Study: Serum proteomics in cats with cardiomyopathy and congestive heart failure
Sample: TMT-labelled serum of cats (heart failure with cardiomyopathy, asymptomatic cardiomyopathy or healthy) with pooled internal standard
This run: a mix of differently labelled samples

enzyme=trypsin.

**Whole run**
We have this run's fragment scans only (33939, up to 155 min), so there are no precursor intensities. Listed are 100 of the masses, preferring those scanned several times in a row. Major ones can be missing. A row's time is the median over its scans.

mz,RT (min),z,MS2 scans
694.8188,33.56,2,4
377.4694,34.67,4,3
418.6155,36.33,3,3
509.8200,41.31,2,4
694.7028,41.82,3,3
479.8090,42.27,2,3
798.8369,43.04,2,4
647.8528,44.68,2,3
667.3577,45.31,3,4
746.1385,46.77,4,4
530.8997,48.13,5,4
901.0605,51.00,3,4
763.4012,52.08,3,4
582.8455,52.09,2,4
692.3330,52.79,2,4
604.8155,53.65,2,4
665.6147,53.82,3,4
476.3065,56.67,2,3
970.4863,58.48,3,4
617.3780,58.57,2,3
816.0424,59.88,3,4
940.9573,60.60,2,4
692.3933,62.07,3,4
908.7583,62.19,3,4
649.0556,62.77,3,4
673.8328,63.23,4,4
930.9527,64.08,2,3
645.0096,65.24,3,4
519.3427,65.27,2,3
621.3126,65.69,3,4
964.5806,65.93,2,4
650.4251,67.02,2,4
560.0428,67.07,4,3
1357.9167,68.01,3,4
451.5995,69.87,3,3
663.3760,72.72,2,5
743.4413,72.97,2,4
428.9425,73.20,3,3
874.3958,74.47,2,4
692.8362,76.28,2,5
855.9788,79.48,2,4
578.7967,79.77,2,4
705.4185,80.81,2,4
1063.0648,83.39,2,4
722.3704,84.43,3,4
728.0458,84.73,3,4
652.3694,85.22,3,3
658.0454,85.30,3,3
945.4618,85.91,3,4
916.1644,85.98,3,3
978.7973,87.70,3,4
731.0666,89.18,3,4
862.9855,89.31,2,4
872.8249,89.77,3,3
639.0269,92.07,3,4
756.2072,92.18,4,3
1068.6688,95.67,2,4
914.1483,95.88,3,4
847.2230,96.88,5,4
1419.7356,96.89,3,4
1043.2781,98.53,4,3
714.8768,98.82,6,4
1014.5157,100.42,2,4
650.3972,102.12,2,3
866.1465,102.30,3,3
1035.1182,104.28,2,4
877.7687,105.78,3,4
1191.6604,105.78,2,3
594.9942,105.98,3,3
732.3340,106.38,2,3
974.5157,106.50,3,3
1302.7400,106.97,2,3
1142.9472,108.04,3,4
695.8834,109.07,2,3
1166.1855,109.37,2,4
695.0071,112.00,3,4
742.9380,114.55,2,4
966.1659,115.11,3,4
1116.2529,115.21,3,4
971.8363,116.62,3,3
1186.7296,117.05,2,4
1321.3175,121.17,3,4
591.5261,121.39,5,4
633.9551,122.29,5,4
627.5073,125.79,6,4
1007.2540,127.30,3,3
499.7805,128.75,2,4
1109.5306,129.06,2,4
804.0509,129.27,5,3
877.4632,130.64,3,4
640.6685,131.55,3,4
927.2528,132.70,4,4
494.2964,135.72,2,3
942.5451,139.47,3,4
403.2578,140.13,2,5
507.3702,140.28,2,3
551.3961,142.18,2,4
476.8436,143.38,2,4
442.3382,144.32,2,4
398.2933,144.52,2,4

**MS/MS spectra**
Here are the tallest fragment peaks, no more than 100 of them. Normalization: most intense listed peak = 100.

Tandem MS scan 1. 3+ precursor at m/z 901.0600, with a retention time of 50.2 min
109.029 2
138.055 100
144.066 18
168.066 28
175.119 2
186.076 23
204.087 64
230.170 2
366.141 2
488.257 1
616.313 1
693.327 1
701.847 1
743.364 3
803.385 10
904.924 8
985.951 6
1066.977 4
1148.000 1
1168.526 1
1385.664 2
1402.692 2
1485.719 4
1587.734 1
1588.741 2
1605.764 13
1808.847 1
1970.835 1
Candidate peptides: {"(+229.16)-EEQFN(+1298.48)STYR": 0.90}
Annotation: 138.055 -> oxonium HexNAc fragment | 204.087 -> oxonium HexNAc | 168.066 -> oxonium HexNAc-2H2O | 186.076 -> oxonium HexNAc-H2O | 144.066 -> oxonium HexNAc fragment | 1605.764 -> Y1 | 803.385 -> Y1(2+) | 904.924 -> Y2(2+) | 985.951 -> Y3(2+) | 1066.977 -> Y4(2+) | 366.141 -> oxonium HexHexNAc | 175.119 -> y1 | 1402.692 -> Y0 | 230.170 -> tag ion | 616.313 -> b3 | 701.847 -> Y0(2+) | 1808.847 -> Y2 | 488.257 -> b2 | 1148.000 -> Y5(2+)

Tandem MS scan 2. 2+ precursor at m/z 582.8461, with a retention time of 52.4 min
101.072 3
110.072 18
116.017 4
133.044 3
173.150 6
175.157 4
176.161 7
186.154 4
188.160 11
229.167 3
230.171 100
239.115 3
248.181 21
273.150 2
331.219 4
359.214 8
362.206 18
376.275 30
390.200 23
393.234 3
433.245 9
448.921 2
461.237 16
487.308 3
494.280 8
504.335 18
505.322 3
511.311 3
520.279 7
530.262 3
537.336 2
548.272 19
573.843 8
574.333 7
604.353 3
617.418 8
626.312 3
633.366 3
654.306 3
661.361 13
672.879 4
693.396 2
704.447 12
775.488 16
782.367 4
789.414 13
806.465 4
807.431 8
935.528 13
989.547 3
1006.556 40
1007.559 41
Candidate peptides: {"(+229.16)-TGC(+57.02)IGAK(+229.16)": 0.85, "something else": 0.15}
Annotation: 230.171 -> tag ion | 376.275 -> y1 | 548.272 -> b3 | 504.335 -> y3 | 661.361 -> b4 | 789.414 -> b6 | 573.843 -> precursor-18(2+) | 617.418 -> y4 | 574.333 -> precursor-17(2+) | 520.279 -> a3 | 331.219 -> b1 | 133.044 -> imm(C(cam)) | 487.308 -> y3-17 | 530.262 -> b3-18

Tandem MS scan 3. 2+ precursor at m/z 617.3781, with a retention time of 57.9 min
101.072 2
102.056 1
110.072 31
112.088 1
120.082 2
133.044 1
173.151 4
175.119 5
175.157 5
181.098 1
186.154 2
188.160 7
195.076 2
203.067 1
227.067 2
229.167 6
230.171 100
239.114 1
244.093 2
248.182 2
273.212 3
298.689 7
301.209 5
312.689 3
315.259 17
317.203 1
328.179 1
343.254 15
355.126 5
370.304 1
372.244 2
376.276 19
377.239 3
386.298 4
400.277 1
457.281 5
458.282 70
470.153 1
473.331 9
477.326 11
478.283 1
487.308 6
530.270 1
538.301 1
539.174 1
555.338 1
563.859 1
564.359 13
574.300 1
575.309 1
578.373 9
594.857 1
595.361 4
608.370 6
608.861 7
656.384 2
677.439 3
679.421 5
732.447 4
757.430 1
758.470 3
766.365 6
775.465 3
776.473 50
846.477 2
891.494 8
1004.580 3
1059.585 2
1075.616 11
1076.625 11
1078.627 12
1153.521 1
Candidate peptides: {"(+229.16)-IDPTTTK(+229.16)": 0.99}
Annotation: 230.171 -> tag ion | 458.282 -> b2 | 776.473 -> y5 | 376.276 -> y1 | 315.259 -> a1 | 343.254 -> b1 | 477.326 -> y2 | 578.373 -> y3 | 891.494 -> y6 | 608.861 -> precursor-17(2+) | 608.370 -> precursor-18(2+) | 679.421 -> y4 | 758.470 -> y5-18 | 656.384 -> b4 | 757.430 -> b5 | 555.338 -> b3

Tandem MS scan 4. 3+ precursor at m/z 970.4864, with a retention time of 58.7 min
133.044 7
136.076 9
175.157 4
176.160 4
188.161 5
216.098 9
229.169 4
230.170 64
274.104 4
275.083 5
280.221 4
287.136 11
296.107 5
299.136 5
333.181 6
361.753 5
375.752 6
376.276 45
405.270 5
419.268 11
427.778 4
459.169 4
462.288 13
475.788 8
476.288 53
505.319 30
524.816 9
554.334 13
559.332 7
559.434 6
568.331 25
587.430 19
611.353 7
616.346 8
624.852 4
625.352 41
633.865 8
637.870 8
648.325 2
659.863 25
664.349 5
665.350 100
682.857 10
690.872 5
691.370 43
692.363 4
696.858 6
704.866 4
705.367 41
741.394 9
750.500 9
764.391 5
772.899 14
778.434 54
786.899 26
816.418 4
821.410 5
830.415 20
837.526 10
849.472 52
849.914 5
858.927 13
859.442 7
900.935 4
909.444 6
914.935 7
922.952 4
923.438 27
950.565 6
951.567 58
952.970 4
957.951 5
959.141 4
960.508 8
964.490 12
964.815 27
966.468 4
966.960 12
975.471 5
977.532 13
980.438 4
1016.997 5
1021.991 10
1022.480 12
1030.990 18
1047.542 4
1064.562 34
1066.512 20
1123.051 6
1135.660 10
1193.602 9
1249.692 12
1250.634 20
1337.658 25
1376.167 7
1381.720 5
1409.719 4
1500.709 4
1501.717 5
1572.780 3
Candidate peptides: {"(+229.16)-K(+229.16)YSNPSNC(+57.02)YSGESQAIC(+57.02)EK(+229.16)": 0.99}
Annotation: 665.350 -> y3 | 230.170 -> tag ion | 951.567 -> b4 | 778.434 -> y4 | 476.288 -> b4(2+) | 849.472 -> y5 | 376.276 -> y1 | 705.367 -> b8(2+) | 625.352 -> b7(2+) | 1064.562 -> y7 | 505.319 -> y2 | 923.438 -> b12(2+) | 964.815 -> precursor-17(3+) | 786.899 -> b9(2+) | 568.331 -> b6(2+) | 1337.658 -> y10 | 1250.634 -> y9 | 830.415 -> b10(2+) | 1066.512 -> b15(2+) | 587.430 -> b1 | 1030.990 -> b14(2+) | 977.532 -> y6 | 858.927 -> b11(2+) | 1249.692 -> b7 | 966.960 -> b13(2+) | 1022.480 -> b14-17(2+) | 964.490 -> precursor-18(3+) | 419.268 -> b3(2+) | 287.136 -> int. SQA | 1135.660 -> b6 | 837.526 -> b3 | 1021.991 -> b14-18(2+) | 524.816 -> b5(2+) | 216.098 -> int. SQ | 1193.602 -> y8 | 136.076 -> imm(Y) | 750.500 -> b2 | 960.508 -> y6-17 | 616.346 -> b7-18(2+) | 133.044 -> imm(C(cam)) | 559.332 -> b6-18(2+) | 914.935 -> b12-17(2+) | 333.181 -> y3(2+) | 696.858 -> b8-17(2+) | 1123.051 -> b16(2+) | 375.752 -> b2(2+) | 559.434 -> a1 | 275.083 -> int. NC(+57.02) | 821.410 -> b10-18(2+) | 957.951 -> b13-18(2+) | 849.914 -> b11-18(2+) | 299.136 -> int. SNP | 1501.717 -> y11 isotope | 1409.719 -> b8 | 1500.709 -> y11 | 459.169 -> int. PSNC(+57.02) | 1047.542 -> y7-17 | 274.104 -> int. SGE | 1572.780 -> b9 | 648.325 -> y3-17

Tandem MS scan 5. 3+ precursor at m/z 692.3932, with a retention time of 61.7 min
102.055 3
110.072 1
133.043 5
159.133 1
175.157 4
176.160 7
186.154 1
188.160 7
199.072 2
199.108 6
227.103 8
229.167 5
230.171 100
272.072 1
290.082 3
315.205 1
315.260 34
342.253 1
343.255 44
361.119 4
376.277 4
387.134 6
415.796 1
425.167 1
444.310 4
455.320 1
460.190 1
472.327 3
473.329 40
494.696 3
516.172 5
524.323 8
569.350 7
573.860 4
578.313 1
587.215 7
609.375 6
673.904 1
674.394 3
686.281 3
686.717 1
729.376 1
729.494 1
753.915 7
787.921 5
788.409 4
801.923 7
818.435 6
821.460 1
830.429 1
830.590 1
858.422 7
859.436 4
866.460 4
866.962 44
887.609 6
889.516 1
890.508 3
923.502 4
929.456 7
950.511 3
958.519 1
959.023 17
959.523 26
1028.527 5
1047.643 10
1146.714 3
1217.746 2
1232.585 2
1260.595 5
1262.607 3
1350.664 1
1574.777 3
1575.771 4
Candidate peptides: {"(+229.16)-LPEC(+57.02)EAVC(+57.02)GK(+229.16)PK(+229.16)": 0.99}
Annotation: 230.171 -> tag ion | 866.962 -> y11(2+) | 343.255 -> b1 | 473.329 -> y2 | 315.260 -> a1 | 1047.643 -> y5 | 227.103 -> int. PE | 524.323 -> y5(2+) | 753.915 -> y9(2+) | 587.215 -> int. PEC(+57.02)EA | 858.422 -> b5 | 929.456 -> b6 | 569.350 -> b3 | 801.923 -> b10(2+) | 609.375 -> y7(2+) | 887.609 -> y4 | 387.134 -> int. PEC(+57.02) | 818.435 -> y10(2+) | 199.108 -> int. PE-28 | 133.043 -> imm(C(cam)) | 1028.527 -> b7 | 573.860 -> y6(2+) | 444.310 -> y4(2+) | 361.119 -> int. C(+57.02)EA | 376.277 -> y1 | 1146.714 -> y6 | 290.082 -> int. EC(+57.02) | 102.055 -> imm(E) | 686.281 -> int. PEC(+57.02)EAV | 1217.746 -> y7 | 578.313 -> y11(3+) | 729.376 -> b4 | 673.904 -> y8(2+) | 686.717 -> precursor-17(3+) | 272.072 -> int. EC(+57.02)-18 | 460.190 -> int. C(+57.02)EAV | 415.796 -> y3(2+) | 830.429 -> a5 | 455.320 -> y2-18 | 830.590 -> y3

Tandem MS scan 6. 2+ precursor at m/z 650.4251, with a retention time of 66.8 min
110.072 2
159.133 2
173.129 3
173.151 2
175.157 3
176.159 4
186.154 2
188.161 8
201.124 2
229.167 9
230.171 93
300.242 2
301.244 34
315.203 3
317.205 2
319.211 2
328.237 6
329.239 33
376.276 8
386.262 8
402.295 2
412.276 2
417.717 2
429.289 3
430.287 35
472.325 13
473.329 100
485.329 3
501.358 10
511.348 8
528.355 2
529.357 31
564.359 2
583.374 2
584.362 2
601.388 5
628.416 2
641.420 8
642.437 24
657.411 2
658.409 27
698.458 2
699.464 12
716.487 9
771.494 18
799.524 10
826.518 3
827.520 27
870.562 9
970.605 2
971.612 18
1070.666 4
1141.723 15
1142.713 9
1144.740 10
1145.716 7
Candidate peptides: {"(+229.16)-VTVLGQPK(+229.16)": 0.99}
Annotation: 473.329 -> y2 | 230.171 -> tag ion | 430.287 -> b2 | 301.244 -> a1 | 329.239 -> b1 | 529.357 -> b3 | 658.409 -> y4 | 827.520 -> b6 | 642.437 -> b4 | 771.494 -> y5 | 971.612 -> y7 | 699.464 -> b5 | 799.524 -> a6 | 501.358 -> a3 | 870.562 -> y6 | 376.276 -> y1 | 641.420 -> precursor-18(2+) | 511.348 -> b3-18 | 601.388 -> y3 | 173.129 -> int. TV-28 | 584.362 -> y3-17 | 412.276 -> b2-18 | 201.124 -> int. TV | 402.295 -> a2 | 583.374 -> y3-18

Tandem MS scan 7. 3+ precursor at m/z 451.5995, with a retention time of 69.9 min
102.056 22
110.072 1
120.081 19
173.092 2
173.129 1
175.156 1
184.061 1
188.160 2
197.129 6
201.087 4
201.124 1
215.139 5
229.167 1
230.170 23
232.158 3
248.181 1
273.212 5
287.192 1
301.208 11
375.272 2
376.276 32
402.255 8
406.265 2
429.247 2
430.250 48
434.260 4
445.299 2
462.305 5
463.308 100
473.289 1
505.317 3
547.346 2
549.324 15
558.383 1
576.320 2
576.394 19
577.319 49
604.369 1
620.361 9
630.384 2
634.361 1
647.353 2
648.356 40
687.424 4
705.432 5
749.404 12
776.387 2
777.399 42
Candidate peptides: {"(+229.16)-AEFAEISK(+229.16)": 0.99}
Annotation: 463.308 -> y2 | 577.319 -> b3 | 430.250 -> b2 | 777.399 -> b5 | 648.356 -> b4 | 376.276 -> y1 | 230.170 -> tag ion | 102.056 -> imm(E) | 120.081 -> imm(F) | 576.394 -> y3 | 549.324 -> a3 | 749.404 -> a5 | 301.208 -> b1 | 620.361 -> a4 | 402.255 -> a2 | 705.432 -> y4 | 273.212 -> a1 | 201.087 -> int. AE | 687.424 -> y4-18 | 232.158 -> y2(2+) | 173.092 -> int. AE-28 | 445.299 -> y2-18 | 201.124 -> int. IS | 558.383 -> y3-18 | 173.129 -> int. IS-28

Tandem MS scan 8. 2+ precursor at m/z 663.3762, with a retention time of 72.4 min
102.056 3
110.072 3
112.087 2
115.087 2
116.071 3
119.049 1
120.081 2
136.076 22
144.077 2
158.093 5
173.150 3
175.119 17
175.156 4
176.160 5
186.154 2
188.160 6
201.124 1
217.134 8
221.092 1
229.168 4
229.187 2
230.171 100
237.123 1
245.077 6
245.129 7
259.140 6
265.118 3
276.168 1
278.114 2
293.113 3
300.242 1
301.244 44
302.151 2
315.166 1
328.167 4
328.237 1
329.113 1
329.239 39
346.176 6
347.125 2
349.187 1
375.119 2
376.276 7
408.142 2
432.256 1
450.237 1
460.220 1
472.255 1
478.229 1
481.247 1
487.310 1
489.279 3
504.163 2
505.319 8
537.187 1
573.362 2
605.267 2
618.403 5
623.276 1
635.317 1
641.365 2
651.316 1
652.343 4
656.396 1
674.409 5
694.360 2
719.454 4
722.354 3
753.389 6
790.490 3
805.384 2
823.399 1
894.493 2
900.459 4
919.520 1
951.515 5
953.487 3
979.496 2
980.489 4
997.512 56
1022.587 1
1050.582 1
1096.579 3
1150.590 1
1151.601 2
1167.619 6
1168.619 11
Candidate peptides: {"(+229.16)-VPFTYGGVTR": 0.99}
Annotation: 230.171 -> tag ion | 997.512 -> y9 | 301.244 -> a1 | 329.239 -> b1 | 136.076 -> imm(Y) | 175.119 -> y1 | 217.134 -> int. PF-28 | 245.129 -> int. PF | 346.176 -> int. PFT | 753.389 -> y7 | 259.140 -> y2-17 | 951.515 -> b7 | 158.093 -> y1-17 | 674.409 -> b4 | 328.167 -> int. PFT-18 | 652.343 -> y6 | 980.489 -> y9-17 | 900.459 -> y8 | 489.279 -> y5 | 265.118 -> int. TY | 278.114 -> int. YGG | 120.081 -> imm(F) | 112.087 -> imm(R-17) | 573.362 -> b3 | 979.496 -> y9-18 | 894.493 -> b6 | 635.317 -> y6-17 | 237.123 -> int. TY-28 | 1050.582 -> b8 | 656.396 -> b4-18 | 276.168 -> y2 | 432.256 -> y4 | 201.124 -> int. VT | 472.255 -> y5-17 | 221.092 -> int. YG | 1022.587 -> a8 | 315.166 -> int. GGVT

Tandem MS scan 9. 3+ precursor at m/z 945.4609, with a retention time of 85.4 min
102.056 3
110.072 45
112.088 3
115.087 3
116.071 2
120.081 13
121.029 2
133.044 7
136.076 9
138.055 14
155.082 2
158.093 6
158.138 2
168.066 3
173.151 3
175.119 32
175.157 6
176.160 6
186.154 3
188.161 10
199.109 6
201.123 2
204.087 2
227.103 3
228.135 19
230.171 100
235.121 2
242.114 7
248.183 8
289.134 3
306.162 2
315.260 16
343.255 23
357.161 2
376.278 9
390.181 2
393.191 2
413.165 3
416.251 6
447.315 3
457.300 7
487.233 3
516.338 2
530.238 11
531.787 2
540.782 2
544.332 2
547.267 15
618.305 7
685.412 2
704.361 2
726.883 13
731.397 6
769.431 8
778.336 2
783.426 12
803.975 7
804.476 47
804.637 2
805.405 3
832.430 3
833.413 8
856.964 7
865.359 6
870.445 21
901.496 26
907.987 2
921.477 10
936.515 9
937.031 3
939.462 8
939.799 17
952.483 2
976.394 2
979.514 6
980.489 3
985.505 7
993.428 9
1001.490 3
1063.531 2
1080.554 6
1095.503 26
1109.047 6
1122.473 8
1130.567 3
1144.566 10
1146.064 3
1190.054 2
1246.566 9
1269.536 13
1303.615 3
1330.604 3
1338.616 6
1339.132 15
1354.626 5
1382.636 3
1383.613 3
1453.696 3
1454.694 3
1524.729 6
Candidate peptides: {"(+229.16)-INSC(+57.02)EFDK(+229.16)IFEQSC(+57.02)APGSMR": 0.99}
Annotation: 230.171 -> tag ion | 175.119 -> y1 | 1095.503 -> b7 | 343.255 -> b1 | 870.445 -> y13(2+) | 939.799 -> precursor-17(3+) | 315.260 -> a1 | 547.267 -> y5 | 1269.536 -> y11 | 120.081 -> imm(F) | 726.883 -> b8(2+) | 783.426 -> b9(2+) | 530.238 -> y5-17 | 921.477 -> b11(2+) | 1144.566 -> b15(2+) | 993.428 -> y9 | 1246.566 -> y19(2+) | 939.462 -> precursor-18(3+) | 833.413 -> b5 | 1122.473 -> y10 | 457.300 -> b2 | 856.964 -> b10(2+) | 242.114 -> int. PGS | 618.305 -> y6 | 133.044 -> imm(C(cam)) | 985.505 -> b12(2+) | 865.359 -> y8 | 158.093 -> y1-17 | 1109.047 -> b14(2+) | 112.088 -> imm(R-17) | 1382.636 -> y12 | 980.489 -> b6 | 102.056 -> imm(E) | 805.405 -> a5 | 1001.490 -> y15(2+) | 289.134 -> y2-17 | 516.338 -> a3 | 155.082 -> int. PG | 544.332 -> b3 | 306.162 -> y2 | 778.336 -> y7 | 976.394 -> y9-17 | 704.361 -> b4 | 952.483 -> a6 | 393.191 -> y3

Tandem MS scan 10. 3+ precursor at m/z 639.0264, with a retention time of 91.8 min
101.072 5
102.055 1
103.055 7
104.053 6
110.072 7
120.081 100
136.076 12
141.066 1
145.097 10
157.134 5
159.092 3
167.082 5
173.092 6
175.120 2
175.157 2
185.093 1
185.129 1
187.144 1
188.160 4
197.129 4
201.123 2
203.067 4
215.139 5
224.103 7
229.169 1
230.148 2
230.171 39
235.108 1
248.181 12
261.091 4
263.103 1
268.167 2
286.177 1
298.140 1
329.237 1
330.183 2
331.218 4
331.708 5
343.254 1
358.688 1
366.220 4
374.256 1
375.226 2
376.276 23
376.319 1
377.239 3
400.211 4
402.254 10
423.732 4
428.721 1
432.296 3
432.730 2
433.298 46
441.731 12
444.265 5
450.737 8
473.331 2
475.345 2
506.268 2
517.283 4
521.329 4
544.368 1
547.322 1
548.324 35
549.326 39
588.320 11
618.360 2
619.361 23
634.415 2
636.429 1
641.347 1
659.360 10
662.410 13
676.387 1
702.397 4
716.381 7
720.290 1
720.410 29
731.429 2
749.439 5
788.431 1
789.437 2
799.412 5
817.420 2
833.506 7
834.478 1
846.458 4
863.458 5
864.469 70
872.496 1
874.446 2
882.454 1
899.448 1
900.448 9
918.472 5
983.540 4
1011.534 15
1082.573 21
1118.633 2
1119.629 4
Candidate peptides: {"(+229.16)-TAFISDFAITADGK(+229.16)": 0.99}
Annotation: 120.081 -> imm(F) | 864.469 -> b6 | 433.298 -> y2 | 549.326 -> b3 | 230.171 -> tag ion | 548.324 -> y3 | 720.410 -> y5 | 619.361 -> y4 | 376.276 -> y1 | 1082.573 -> b8 | 1011.534 -> b7 | 662.410 -> b4 | 145.097 -> int. TA-28 | 402.254 -> b2 | 173.092 -> int. TA | 157.134 -> int. AI-28 | 215.139 -> int. IT | 749.439 -> b5 | 197.129 -> int. IT-18 | 702.397 -> y5-18 | 331.218 -> b1 | 983.540 -> a7 | 521.329 -> a3 | 203.067 -> int. SD | 846.458 -> b6-18 | 731.429 -> b5-18 | 268.167 -> int. AIT-18 | 201.123 -> int. IS | 634.415 -> a4 | 185.129 -> int. AI | 374.256 -> a2 | 187.144 -> int. IT-28 | 263.103 -> int. DF | 235.108 -> int. DF-28 | 286.177 -> int. AIT

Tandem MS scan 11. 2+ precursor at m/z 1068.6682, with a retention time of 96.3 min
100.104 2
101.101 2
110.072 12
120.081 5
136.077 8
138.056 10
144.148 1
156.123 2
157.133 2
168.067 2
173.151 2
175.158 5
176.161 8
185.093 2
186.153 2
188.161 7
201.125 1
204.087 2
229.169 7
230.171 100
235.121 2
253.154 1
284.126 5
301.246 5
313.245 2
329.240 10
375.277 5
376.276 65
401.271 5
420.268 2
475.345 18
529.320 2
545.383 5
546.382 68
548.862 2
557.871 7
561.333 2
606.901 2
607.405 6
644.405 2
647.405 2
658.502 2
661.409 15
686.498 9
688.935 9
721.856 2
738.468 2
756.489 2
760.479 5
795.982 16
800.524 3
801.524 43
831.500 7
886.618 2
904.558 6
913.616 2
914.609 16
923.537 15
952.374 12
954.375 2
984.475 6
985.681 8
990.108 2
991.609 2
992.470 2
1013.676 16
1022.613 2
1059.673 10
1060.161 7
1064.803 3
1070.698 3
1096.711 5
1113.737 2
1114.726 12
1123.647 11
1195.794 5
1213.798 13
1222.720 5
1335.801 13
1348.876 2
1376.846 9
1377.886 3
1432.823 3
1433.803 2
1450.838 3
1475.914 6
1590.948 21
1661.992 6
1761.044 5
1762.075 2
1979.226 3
Candidate peptides: {"(+229.16)-VK(+229.16)DLVTVYVDAVK(+229.16)": 0.99}
Annotation: 230.171 -> tag ion | 546.382 -> y3 | 376.276 -> y1 | 801.524 -> b3 | 1590.948 -> b10 | 475.345 -> y2 | 1013.676 -> b5 | 914.609 -> b4 | 795.982 -> b10(2+) | 661.409 -> y4 | 923.537 -> y6 | 1213.798 -> b7 | 1335.801 -> y10 | 1114.726 -> b6 | 1123.647 -> y8 | 1059.673 -> precursor-18(2+) | 329.240 -> b1 | 688.935 -> b8(2+) | 686.498 -> b2 | 1376.846 -> b8 | 985.681 -> a5 | 136.077 -> imm(Y) | 557.871 -> b6(2+) | 831.500 -> b11(2+) | 1060.161 -> precursor-17(2+) | 607.405 -> b7(2+) | 1661.992 -> b11 | 1475.914 -> b9 | 904.558 -> y12(2+) | 301.246 -> a1 | 1761.044 -> b12 | 760.479 -> y5 | 1096.711 -> b6-18 | 1222.720 -> y9 | 1195.794 -> b7-18 | 1432.823 -> y11-18 | 1450.838 -> y11 | 1022.613 -> y7 | 658.502 -> a2 | 886.618 -> a4 | 548.862 -> b6-18(2+) | 1433.803 -> y11-17 | 738.468 -> b9(2+) | 201.125 -> int. VT

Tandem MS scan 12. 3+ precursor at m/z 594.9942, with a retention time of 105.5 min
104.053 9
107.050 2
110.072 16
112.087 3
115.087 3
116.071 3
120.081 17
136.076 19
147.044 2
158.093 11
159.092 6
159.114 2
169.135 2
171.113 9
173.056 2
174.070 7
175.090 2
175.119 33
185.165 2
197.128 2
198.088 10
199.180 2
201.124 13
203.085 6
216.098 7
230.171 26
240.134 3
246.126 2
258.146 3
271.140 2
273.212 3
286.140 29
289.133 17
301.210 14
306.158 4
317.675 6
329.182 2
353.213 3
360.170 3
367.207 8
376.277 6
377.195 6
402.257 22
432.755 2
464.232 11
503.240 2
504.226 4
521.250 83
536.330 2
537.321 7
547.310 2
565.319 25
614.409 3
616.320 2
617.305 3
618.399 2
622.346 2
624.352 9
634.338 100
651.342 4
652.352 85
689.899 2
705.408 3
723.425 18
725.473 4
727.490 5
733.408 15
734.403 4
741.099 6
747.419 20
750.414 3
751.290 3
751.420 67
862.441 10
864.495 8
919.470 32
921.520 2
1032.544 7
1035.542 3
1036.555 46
Candidate peptides: {"(+229.16)-ATYSVLGDILGSAMR": 0.99}
Annotation: 634.338 -> y6 | 652.352 -> b4 | 521.250 -> y5 | 751.420 -> b5 | 1036.555 -> b8 | 175.119 -> y1 | 919.470 -> y9 | 286.140 -> int. LGD | 230.171 -> tag ion | 565.319 -> b3 | 402.257 -> b2 | 747.419 -> y7 | 136.076 -> imm(Y) | 723.425 -> a5 | 289.133 -> y2-17 | 733.408 -> b5-18 | 301.210 -> b1 | 158.093 -> y1-17 | 464.232 -> y4 | 198.088 -> int. GSA-18 | 862.441 -> y8 | 171.113 -> int. LG | 104.053 -> imm(M) | 624.352 -> a4 | 864.495 -> b6 | 537.321 -> a3 | 1032.544 -> y10 | 216.098 -> int. GSA | 317.675 -> y6(2+) | 377.195 -> y3 | 203.085 -> int. AM | 306.158 -> y2 | 504.226 -> y5-17 | 273.212 -> a1 | 112.087 -> imm(R-17) | 258.146 -> int. LGS | 240.134 -> int. LGS-18 | 360.170 -> y3-17 | 617.305 -> y6-17 | 616.320 -> y6-18 | 175.090 -> int. AM-28 | 921.520 -> b7 | 503.240 -> y5-18 | 547.310 -> b3-18 | 329.182 -> int. LGSA | 173.056 -> int. GD

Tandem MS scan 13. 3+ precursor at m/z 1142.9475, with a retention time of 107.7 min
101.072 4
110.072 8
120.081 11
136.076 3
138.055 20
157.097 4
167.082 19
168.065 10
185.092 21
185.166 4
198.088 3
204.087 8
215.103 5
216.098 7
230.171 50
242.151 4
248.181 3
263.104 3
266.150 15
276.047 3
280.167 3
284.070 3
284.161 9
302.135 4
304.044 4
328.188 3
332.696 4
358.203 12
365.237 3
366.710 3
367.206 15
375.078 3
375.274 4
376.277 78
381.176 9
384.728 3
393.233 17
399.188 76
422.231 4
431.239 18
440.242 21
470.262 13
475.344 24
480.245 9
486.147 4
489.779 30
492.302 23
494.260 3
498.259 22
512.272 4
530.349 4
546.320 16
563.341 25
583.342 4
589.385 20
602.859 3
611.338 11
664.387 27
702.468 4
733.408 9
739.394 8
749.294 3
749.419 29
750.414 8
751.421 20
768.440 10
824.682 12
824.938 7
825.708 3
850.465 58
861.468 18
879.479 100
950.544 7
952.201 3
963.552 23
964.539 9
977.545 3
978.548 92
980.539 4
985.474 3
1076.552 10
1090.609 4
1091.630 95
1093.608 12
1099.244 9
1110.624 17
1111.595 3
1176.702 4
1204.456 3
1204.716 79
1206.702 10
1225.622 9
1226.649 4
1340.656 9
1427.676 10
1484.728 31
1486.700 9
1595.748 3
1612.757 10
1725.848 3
Candidate peptides: {"(+229.16)-YVATSQVLLPSVDVLQGSDDFLTC(+57.02)NVK(+229.16)": 0.99}
Annotation: 879.479 -> b6 | 1091.630 -> b8 | 978.548 -> b7 | 1204.716 -> b9 | 376.277 -> y1 | 399.188 -> int. PSVD | 850.465 -> y5 | 230.171 -> tag ion | 1484.728 -> y11 | 749.419 -> y4 | 664.387 -> b4 | 563.341 -> b3 | 475.344 -> y2 | 492.302 -> b2 | 963.552 -> y6 | 498.259 -> int. PSVDV | 185.092 -> int. PS | 589.385 -> y3 | 751.421 -> b5 | 167.082 -> int. PS-18 | 861.468 -> b6-18 | 1110.624 -> y7 | 393.233 -> b1 | 266.150 -> int. PSV-18 | 611.338 -> int. PSVDVL | 120.081 -> imm(F) | 284.161 -> int. PSV | 733.408 -> b5-18 | 1340.656 -> y9 | 216.098 -> int. SQ | 215.103 -> int. VD | 242.151 -> int. LQ | 101.072 -> imm(Q) | 302.135 -> int. SVD | 157.097 -> int. PS-28 | 1725.848 -> y13 | 136.076 -> imm(Y) | 198.088 -> int. SQ-18 | 1595.748 -> y12-17 | 263.104 -> int. DF | 328.188 -> int. DVL | 365.237 -> a1

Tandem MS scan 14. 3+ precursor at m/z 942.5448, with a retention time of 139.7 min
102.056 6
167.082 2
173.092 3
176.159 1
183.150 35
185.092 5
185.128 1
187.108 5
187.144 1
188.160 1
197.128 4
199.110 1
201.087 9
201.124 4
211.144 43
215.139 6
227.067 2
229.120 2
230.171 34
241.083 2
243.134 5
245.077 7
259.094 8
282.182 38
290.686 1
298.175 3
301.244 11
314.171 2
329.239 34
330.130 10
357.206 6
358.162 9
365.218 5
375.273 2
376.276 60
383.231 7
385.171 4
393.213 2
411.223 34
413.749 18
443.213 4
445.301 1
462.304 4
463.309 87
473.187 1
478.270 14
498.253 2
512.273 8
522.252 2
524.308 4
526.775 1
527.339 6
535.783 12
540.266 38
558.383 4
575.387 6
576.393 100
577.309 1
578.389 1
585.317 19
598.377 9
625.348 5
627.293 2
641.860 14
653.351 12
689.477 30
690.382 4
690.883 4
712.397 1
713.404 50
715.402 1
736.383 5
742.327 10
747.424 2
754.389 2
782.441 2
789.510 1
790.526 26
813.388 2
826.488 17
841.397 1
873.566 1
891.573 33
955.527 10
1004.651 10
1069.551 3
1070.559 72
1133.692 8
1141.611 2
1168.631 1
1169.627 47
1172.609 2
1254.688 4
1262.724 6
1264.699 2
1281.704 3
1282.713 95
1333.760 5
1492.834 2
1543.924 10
Candidate peptides: {"(+229.16)-VPTADLEDVLPLAEEITTILSK(+229.16)": 0.99}
Annotation: 576.393 -> y3 | 1282.713 -> b10 | 463.309 -> y2 | 1070.559 -> b8 | 376.276 -> y1 | 713.404 -> b5 | 1169.627 -> b9 | 211.144 -> int. LP | 540.266 -> int. PLAEE | 282.182 -> int. PLA | 183.150 -> int. LP-28 | 230.171 -> tag ion | 329.239 -> b1 | 411.223 -> int. PLAE | 891.573 -> y6 | 689.477 -> y4 | 790.526 -> y5 | 826.488 -> b6 | 653.351 -> int. PLAEEI | 301.244 -> a1 | 1004.651 -> y7 | 955.527 -> b7 | 1543.924 -> y12 | 330.130 -> int. AEE | 201.087 -> int. AE | 358.162 -> int. DLE | 598.377 -> b4 | 1133.692 -> y8 | 259.094 -> int. EE | 245.077 -> int. ED | 527.339 -> b3 | 215.139 -> int. IT | 102.056 -> imm(E) | 243.134 -> int. LE | 443.213 -> int. LAEE | 201.124 -> int. LS | 385.171 -> int. PTAD | 197.128 -> int. IT-18 | 558.383 -> y3-18 | 173.092 -> int. TA | 314.171 -> int. LAE | 227.067 -> int. ED-18 | 1264.699 -> b10-18 | 498.253 -> int. PTADL | 229.120 -> int. DL | 241.083 -> int. EE-18 | 445.301 -> y2-18 | 873.566 -> y6-18 | 187.144 -> int. IT-28 | 185.128 -> int. LA | 473.187 -> int. DLED

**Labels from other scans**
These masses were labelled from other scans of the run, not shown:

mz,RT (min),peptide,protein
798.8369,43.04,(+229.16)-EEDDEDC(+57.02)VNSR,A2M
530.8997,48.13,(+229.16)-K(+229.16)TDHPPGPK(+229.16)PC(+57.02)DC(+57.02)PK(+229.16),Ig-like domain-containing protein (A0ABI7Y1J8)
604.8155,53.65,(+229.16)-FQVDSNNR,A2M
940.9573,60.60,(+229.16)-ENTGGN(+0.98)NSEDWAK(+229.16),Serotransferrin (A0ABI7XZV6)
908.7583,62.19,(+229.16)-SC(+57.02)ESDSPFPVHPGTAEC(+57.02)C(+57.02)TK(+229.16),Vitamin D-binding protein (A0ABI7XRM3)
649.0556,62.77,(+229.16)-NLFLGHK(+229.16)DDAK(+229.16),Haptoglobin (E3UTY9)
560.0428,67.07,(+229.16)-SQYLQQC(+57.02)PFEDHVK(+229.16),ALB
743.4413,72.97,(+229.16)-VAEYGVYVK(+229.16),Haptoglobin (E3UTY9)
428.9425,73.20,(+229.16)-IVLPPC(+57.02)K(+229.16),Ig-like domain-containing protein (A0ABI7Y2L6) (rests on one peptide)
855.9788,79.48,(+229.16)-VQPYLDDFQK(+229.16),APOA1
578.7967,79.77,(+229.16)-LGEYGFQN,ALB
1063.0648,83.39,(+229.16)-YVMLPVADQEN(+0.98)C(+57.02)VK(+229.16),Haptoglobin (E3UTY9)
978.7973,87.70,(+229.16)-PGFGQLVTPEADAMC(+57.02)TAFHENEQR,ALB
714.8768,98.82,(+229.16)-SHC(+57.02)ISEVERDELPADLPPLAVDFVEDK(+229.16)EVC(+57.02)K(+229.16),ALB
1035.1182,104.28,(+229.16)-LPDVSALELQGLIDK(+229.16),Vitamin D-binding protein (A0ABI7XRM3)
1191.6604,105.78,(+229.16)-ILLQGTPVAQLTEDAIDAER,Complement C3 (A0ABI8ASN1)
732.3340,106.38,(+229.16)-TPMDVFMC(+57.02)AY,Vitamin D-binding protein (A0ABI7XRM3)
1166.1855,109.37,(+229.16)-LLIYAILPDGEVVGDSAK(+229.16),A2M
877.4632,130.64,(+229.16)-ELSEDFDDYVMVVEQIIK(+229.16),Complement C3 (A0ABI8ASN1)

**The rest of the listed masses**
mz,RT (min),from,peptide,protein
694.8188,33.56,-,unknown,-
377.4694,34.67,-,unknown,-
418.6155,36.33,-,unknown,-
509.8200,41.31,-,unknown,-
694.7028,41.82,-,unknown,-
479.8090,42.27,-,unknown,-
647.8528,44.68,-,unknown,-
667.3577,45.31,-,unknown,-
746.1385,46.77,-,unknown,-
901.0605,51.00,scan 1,(+229.16)-EEQFN(+1298.48)STYR,Ig-like domain-containing protein (A0ABI7Y1J8)
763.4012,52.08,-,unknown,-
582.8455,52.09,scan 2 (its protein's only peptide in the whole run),(+229.16)-TGC(+57.02)IGAK(+229.16),ELOA (rests on one peptide)
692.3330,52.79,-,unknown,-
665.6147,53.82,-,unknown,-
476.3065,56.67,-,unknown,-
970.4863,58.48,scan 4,(+229.16)-K(+229.16)YSNPSNC(+57.02)YSGESQAIC(+57.02)EK(+229.16),A2M
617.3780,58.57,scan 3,(+229.16)-IDPTTTK(+229.16),Complement C3 (A0ABI8ASN1)
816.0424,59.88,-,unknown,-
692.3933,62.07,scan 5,(+229.16)-LPEC(+57.02)EAVC(+57.02)GK(+229.16)PK(+229.16),Haptoglobin (E3UTY9)
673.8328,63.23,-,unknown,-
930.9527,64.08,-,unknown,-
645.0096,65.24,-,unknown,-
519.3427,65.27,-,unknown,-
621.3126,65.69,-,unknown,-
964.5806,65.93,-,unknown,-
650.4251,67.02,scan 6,(+229.16)-VTVLGQPK(+229.16),Ig lambda variable (A0A291NH85)
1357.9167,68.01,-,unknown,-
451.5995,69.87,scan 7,(+229.16)-AEFAEISK(+229.16),ALB
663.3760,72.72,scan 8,(+229.16)-VPFTYGGVTR,AK6
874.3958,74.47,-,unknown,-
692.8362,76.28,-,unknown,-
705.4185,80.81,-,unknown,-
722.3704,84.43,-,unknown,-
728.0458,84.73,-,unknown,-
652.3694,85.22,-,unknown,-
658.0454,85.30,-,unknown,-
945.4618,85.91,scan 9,(+229.16)-INSC(+57.02)EFDK(+229.16)IFEQSC(+57.02)APGSMR,Serotransferrin (A0ABI7XZV6)
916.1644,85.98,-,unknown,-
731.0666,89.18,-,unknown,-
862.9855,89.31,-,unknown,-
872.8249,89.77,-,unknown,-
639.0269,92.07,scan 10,(+229.16)-TAFISDFAITADGK(+229.16),ITIH1
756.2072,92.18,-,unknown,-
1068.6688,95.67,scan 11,(+229.16)-VK(+229.16)DLVTVYVDAVK(+229.16),APOA1
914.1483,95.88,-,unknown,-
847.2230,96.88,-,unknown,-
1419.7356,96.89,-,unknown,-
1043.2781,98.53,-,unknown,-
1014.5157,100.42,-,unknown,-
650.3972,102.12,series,"likely an ethoxylated polymer, in a series 44.026 Da apart in neutral mass",-
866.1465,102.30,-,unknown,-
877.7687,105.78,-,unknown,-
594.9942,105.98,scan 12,(+229.16)-ATYSVLGDILGSAMR,PZP
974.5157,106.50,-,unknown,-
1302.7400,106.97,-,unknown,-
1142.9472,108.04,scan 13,(+229.16)-YVATSQVLLPSVDVLQGSDDFLTC(+57.02)NVK(+229.16),Ig-like domain-containing protein (A0ABI7Y275)
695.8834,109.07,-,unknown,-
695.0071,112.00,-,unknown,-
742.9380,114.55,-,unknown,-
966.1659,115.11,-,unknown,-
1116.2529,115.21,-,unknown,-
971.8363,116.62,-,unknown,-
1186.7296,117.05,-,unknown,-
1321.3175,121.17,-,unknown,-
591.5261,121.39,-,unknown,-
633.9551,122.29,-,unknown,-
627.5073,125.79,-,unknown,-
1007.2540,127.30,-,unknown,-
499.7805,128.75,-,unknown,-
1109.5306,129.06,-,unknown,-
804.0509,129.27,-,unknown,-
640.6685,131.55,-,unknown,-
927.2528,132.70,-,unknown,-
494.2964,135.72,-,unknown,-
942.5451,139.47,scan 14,(+229.16)-VPTADLEDVLPLAEEITTILSK(+229.16),Vitamin D-binding protein (A0ABI7XRM3)
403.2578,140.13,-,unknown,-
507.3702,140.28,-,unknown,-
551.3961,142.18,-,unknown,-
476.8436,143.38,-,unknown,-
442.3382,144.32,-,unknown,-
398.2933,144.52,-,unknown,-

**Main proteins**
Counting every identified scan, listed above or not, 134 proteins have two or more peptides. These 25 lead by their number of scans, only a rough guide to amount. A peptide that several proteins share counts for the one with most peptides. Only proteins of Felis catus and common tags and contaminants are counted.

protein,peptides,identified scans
"Albumin (ALB, P49064)",150,1992
Ig-like domain-containing protein (A0ABI7Y1J8),70,467
"Alpha-2-macroglobulin (A2M, A0ABI7YCN6)",96,462
"Serotransferrin (TF, A0ABI7XZV6)",73,412
"Complement C3 (C3, A0ABI8ASN1)",113,337
"Apolipoprotein A-I (APOA1, A0ABI7YH13)",32,331
"Pregnancy zone protein-like (PZP, A0ABI7YCX2)",74,230
"Inter-alpha-trypsin inhibitor heavy chain 4 (ITIH4, A0ABI7XZM6)",54,207
Haptoglobin (E3UTY9),31,201
"Hemoglobin subunit beta-A/B (HBB, P07412)",24,191
Ig-like domain-containing protein (A0ABI7XRN6),27,162
"Hemoglobin subunit alpha (HBA, P07405)",14,121
"Serpin domain-containing protein (SERPINA4, A0ABI7Y024)",24,114
C4a anaphylatoxin (A0ABI7YU38),57,106
"Fibronectin (FN1, A0ABI7ZSN8)",60,102
"Vitamin D-binding protein (GC, A0ABI7XRM3)",30,99
"Ig-like domain-containing protein (A1BG, A0ABI8APP3)",17,89
"Plasminogen (PLG, A0ABI7ZLQ3)",44,81
IgA constant region (A0A291NGR1),26,80
"Alpha-2-HS-glycoprotein (AHSG, A0ABI7YYG7)",16,72
Ig-like domain-containing protein (A0ABI7Y275),12,57
"Clusterin (CLU, A0ABI7ZKA1)",21,56
"Beta-2-glycoprotein 1 (APOH, A0ABI7X0U0)",19,56
"Sushi domain-containing protein (CFH, A0ABI7ZF47)",29,43
"Albumin domain-containing protein (AFM, A0ABI7XHI1)",24,41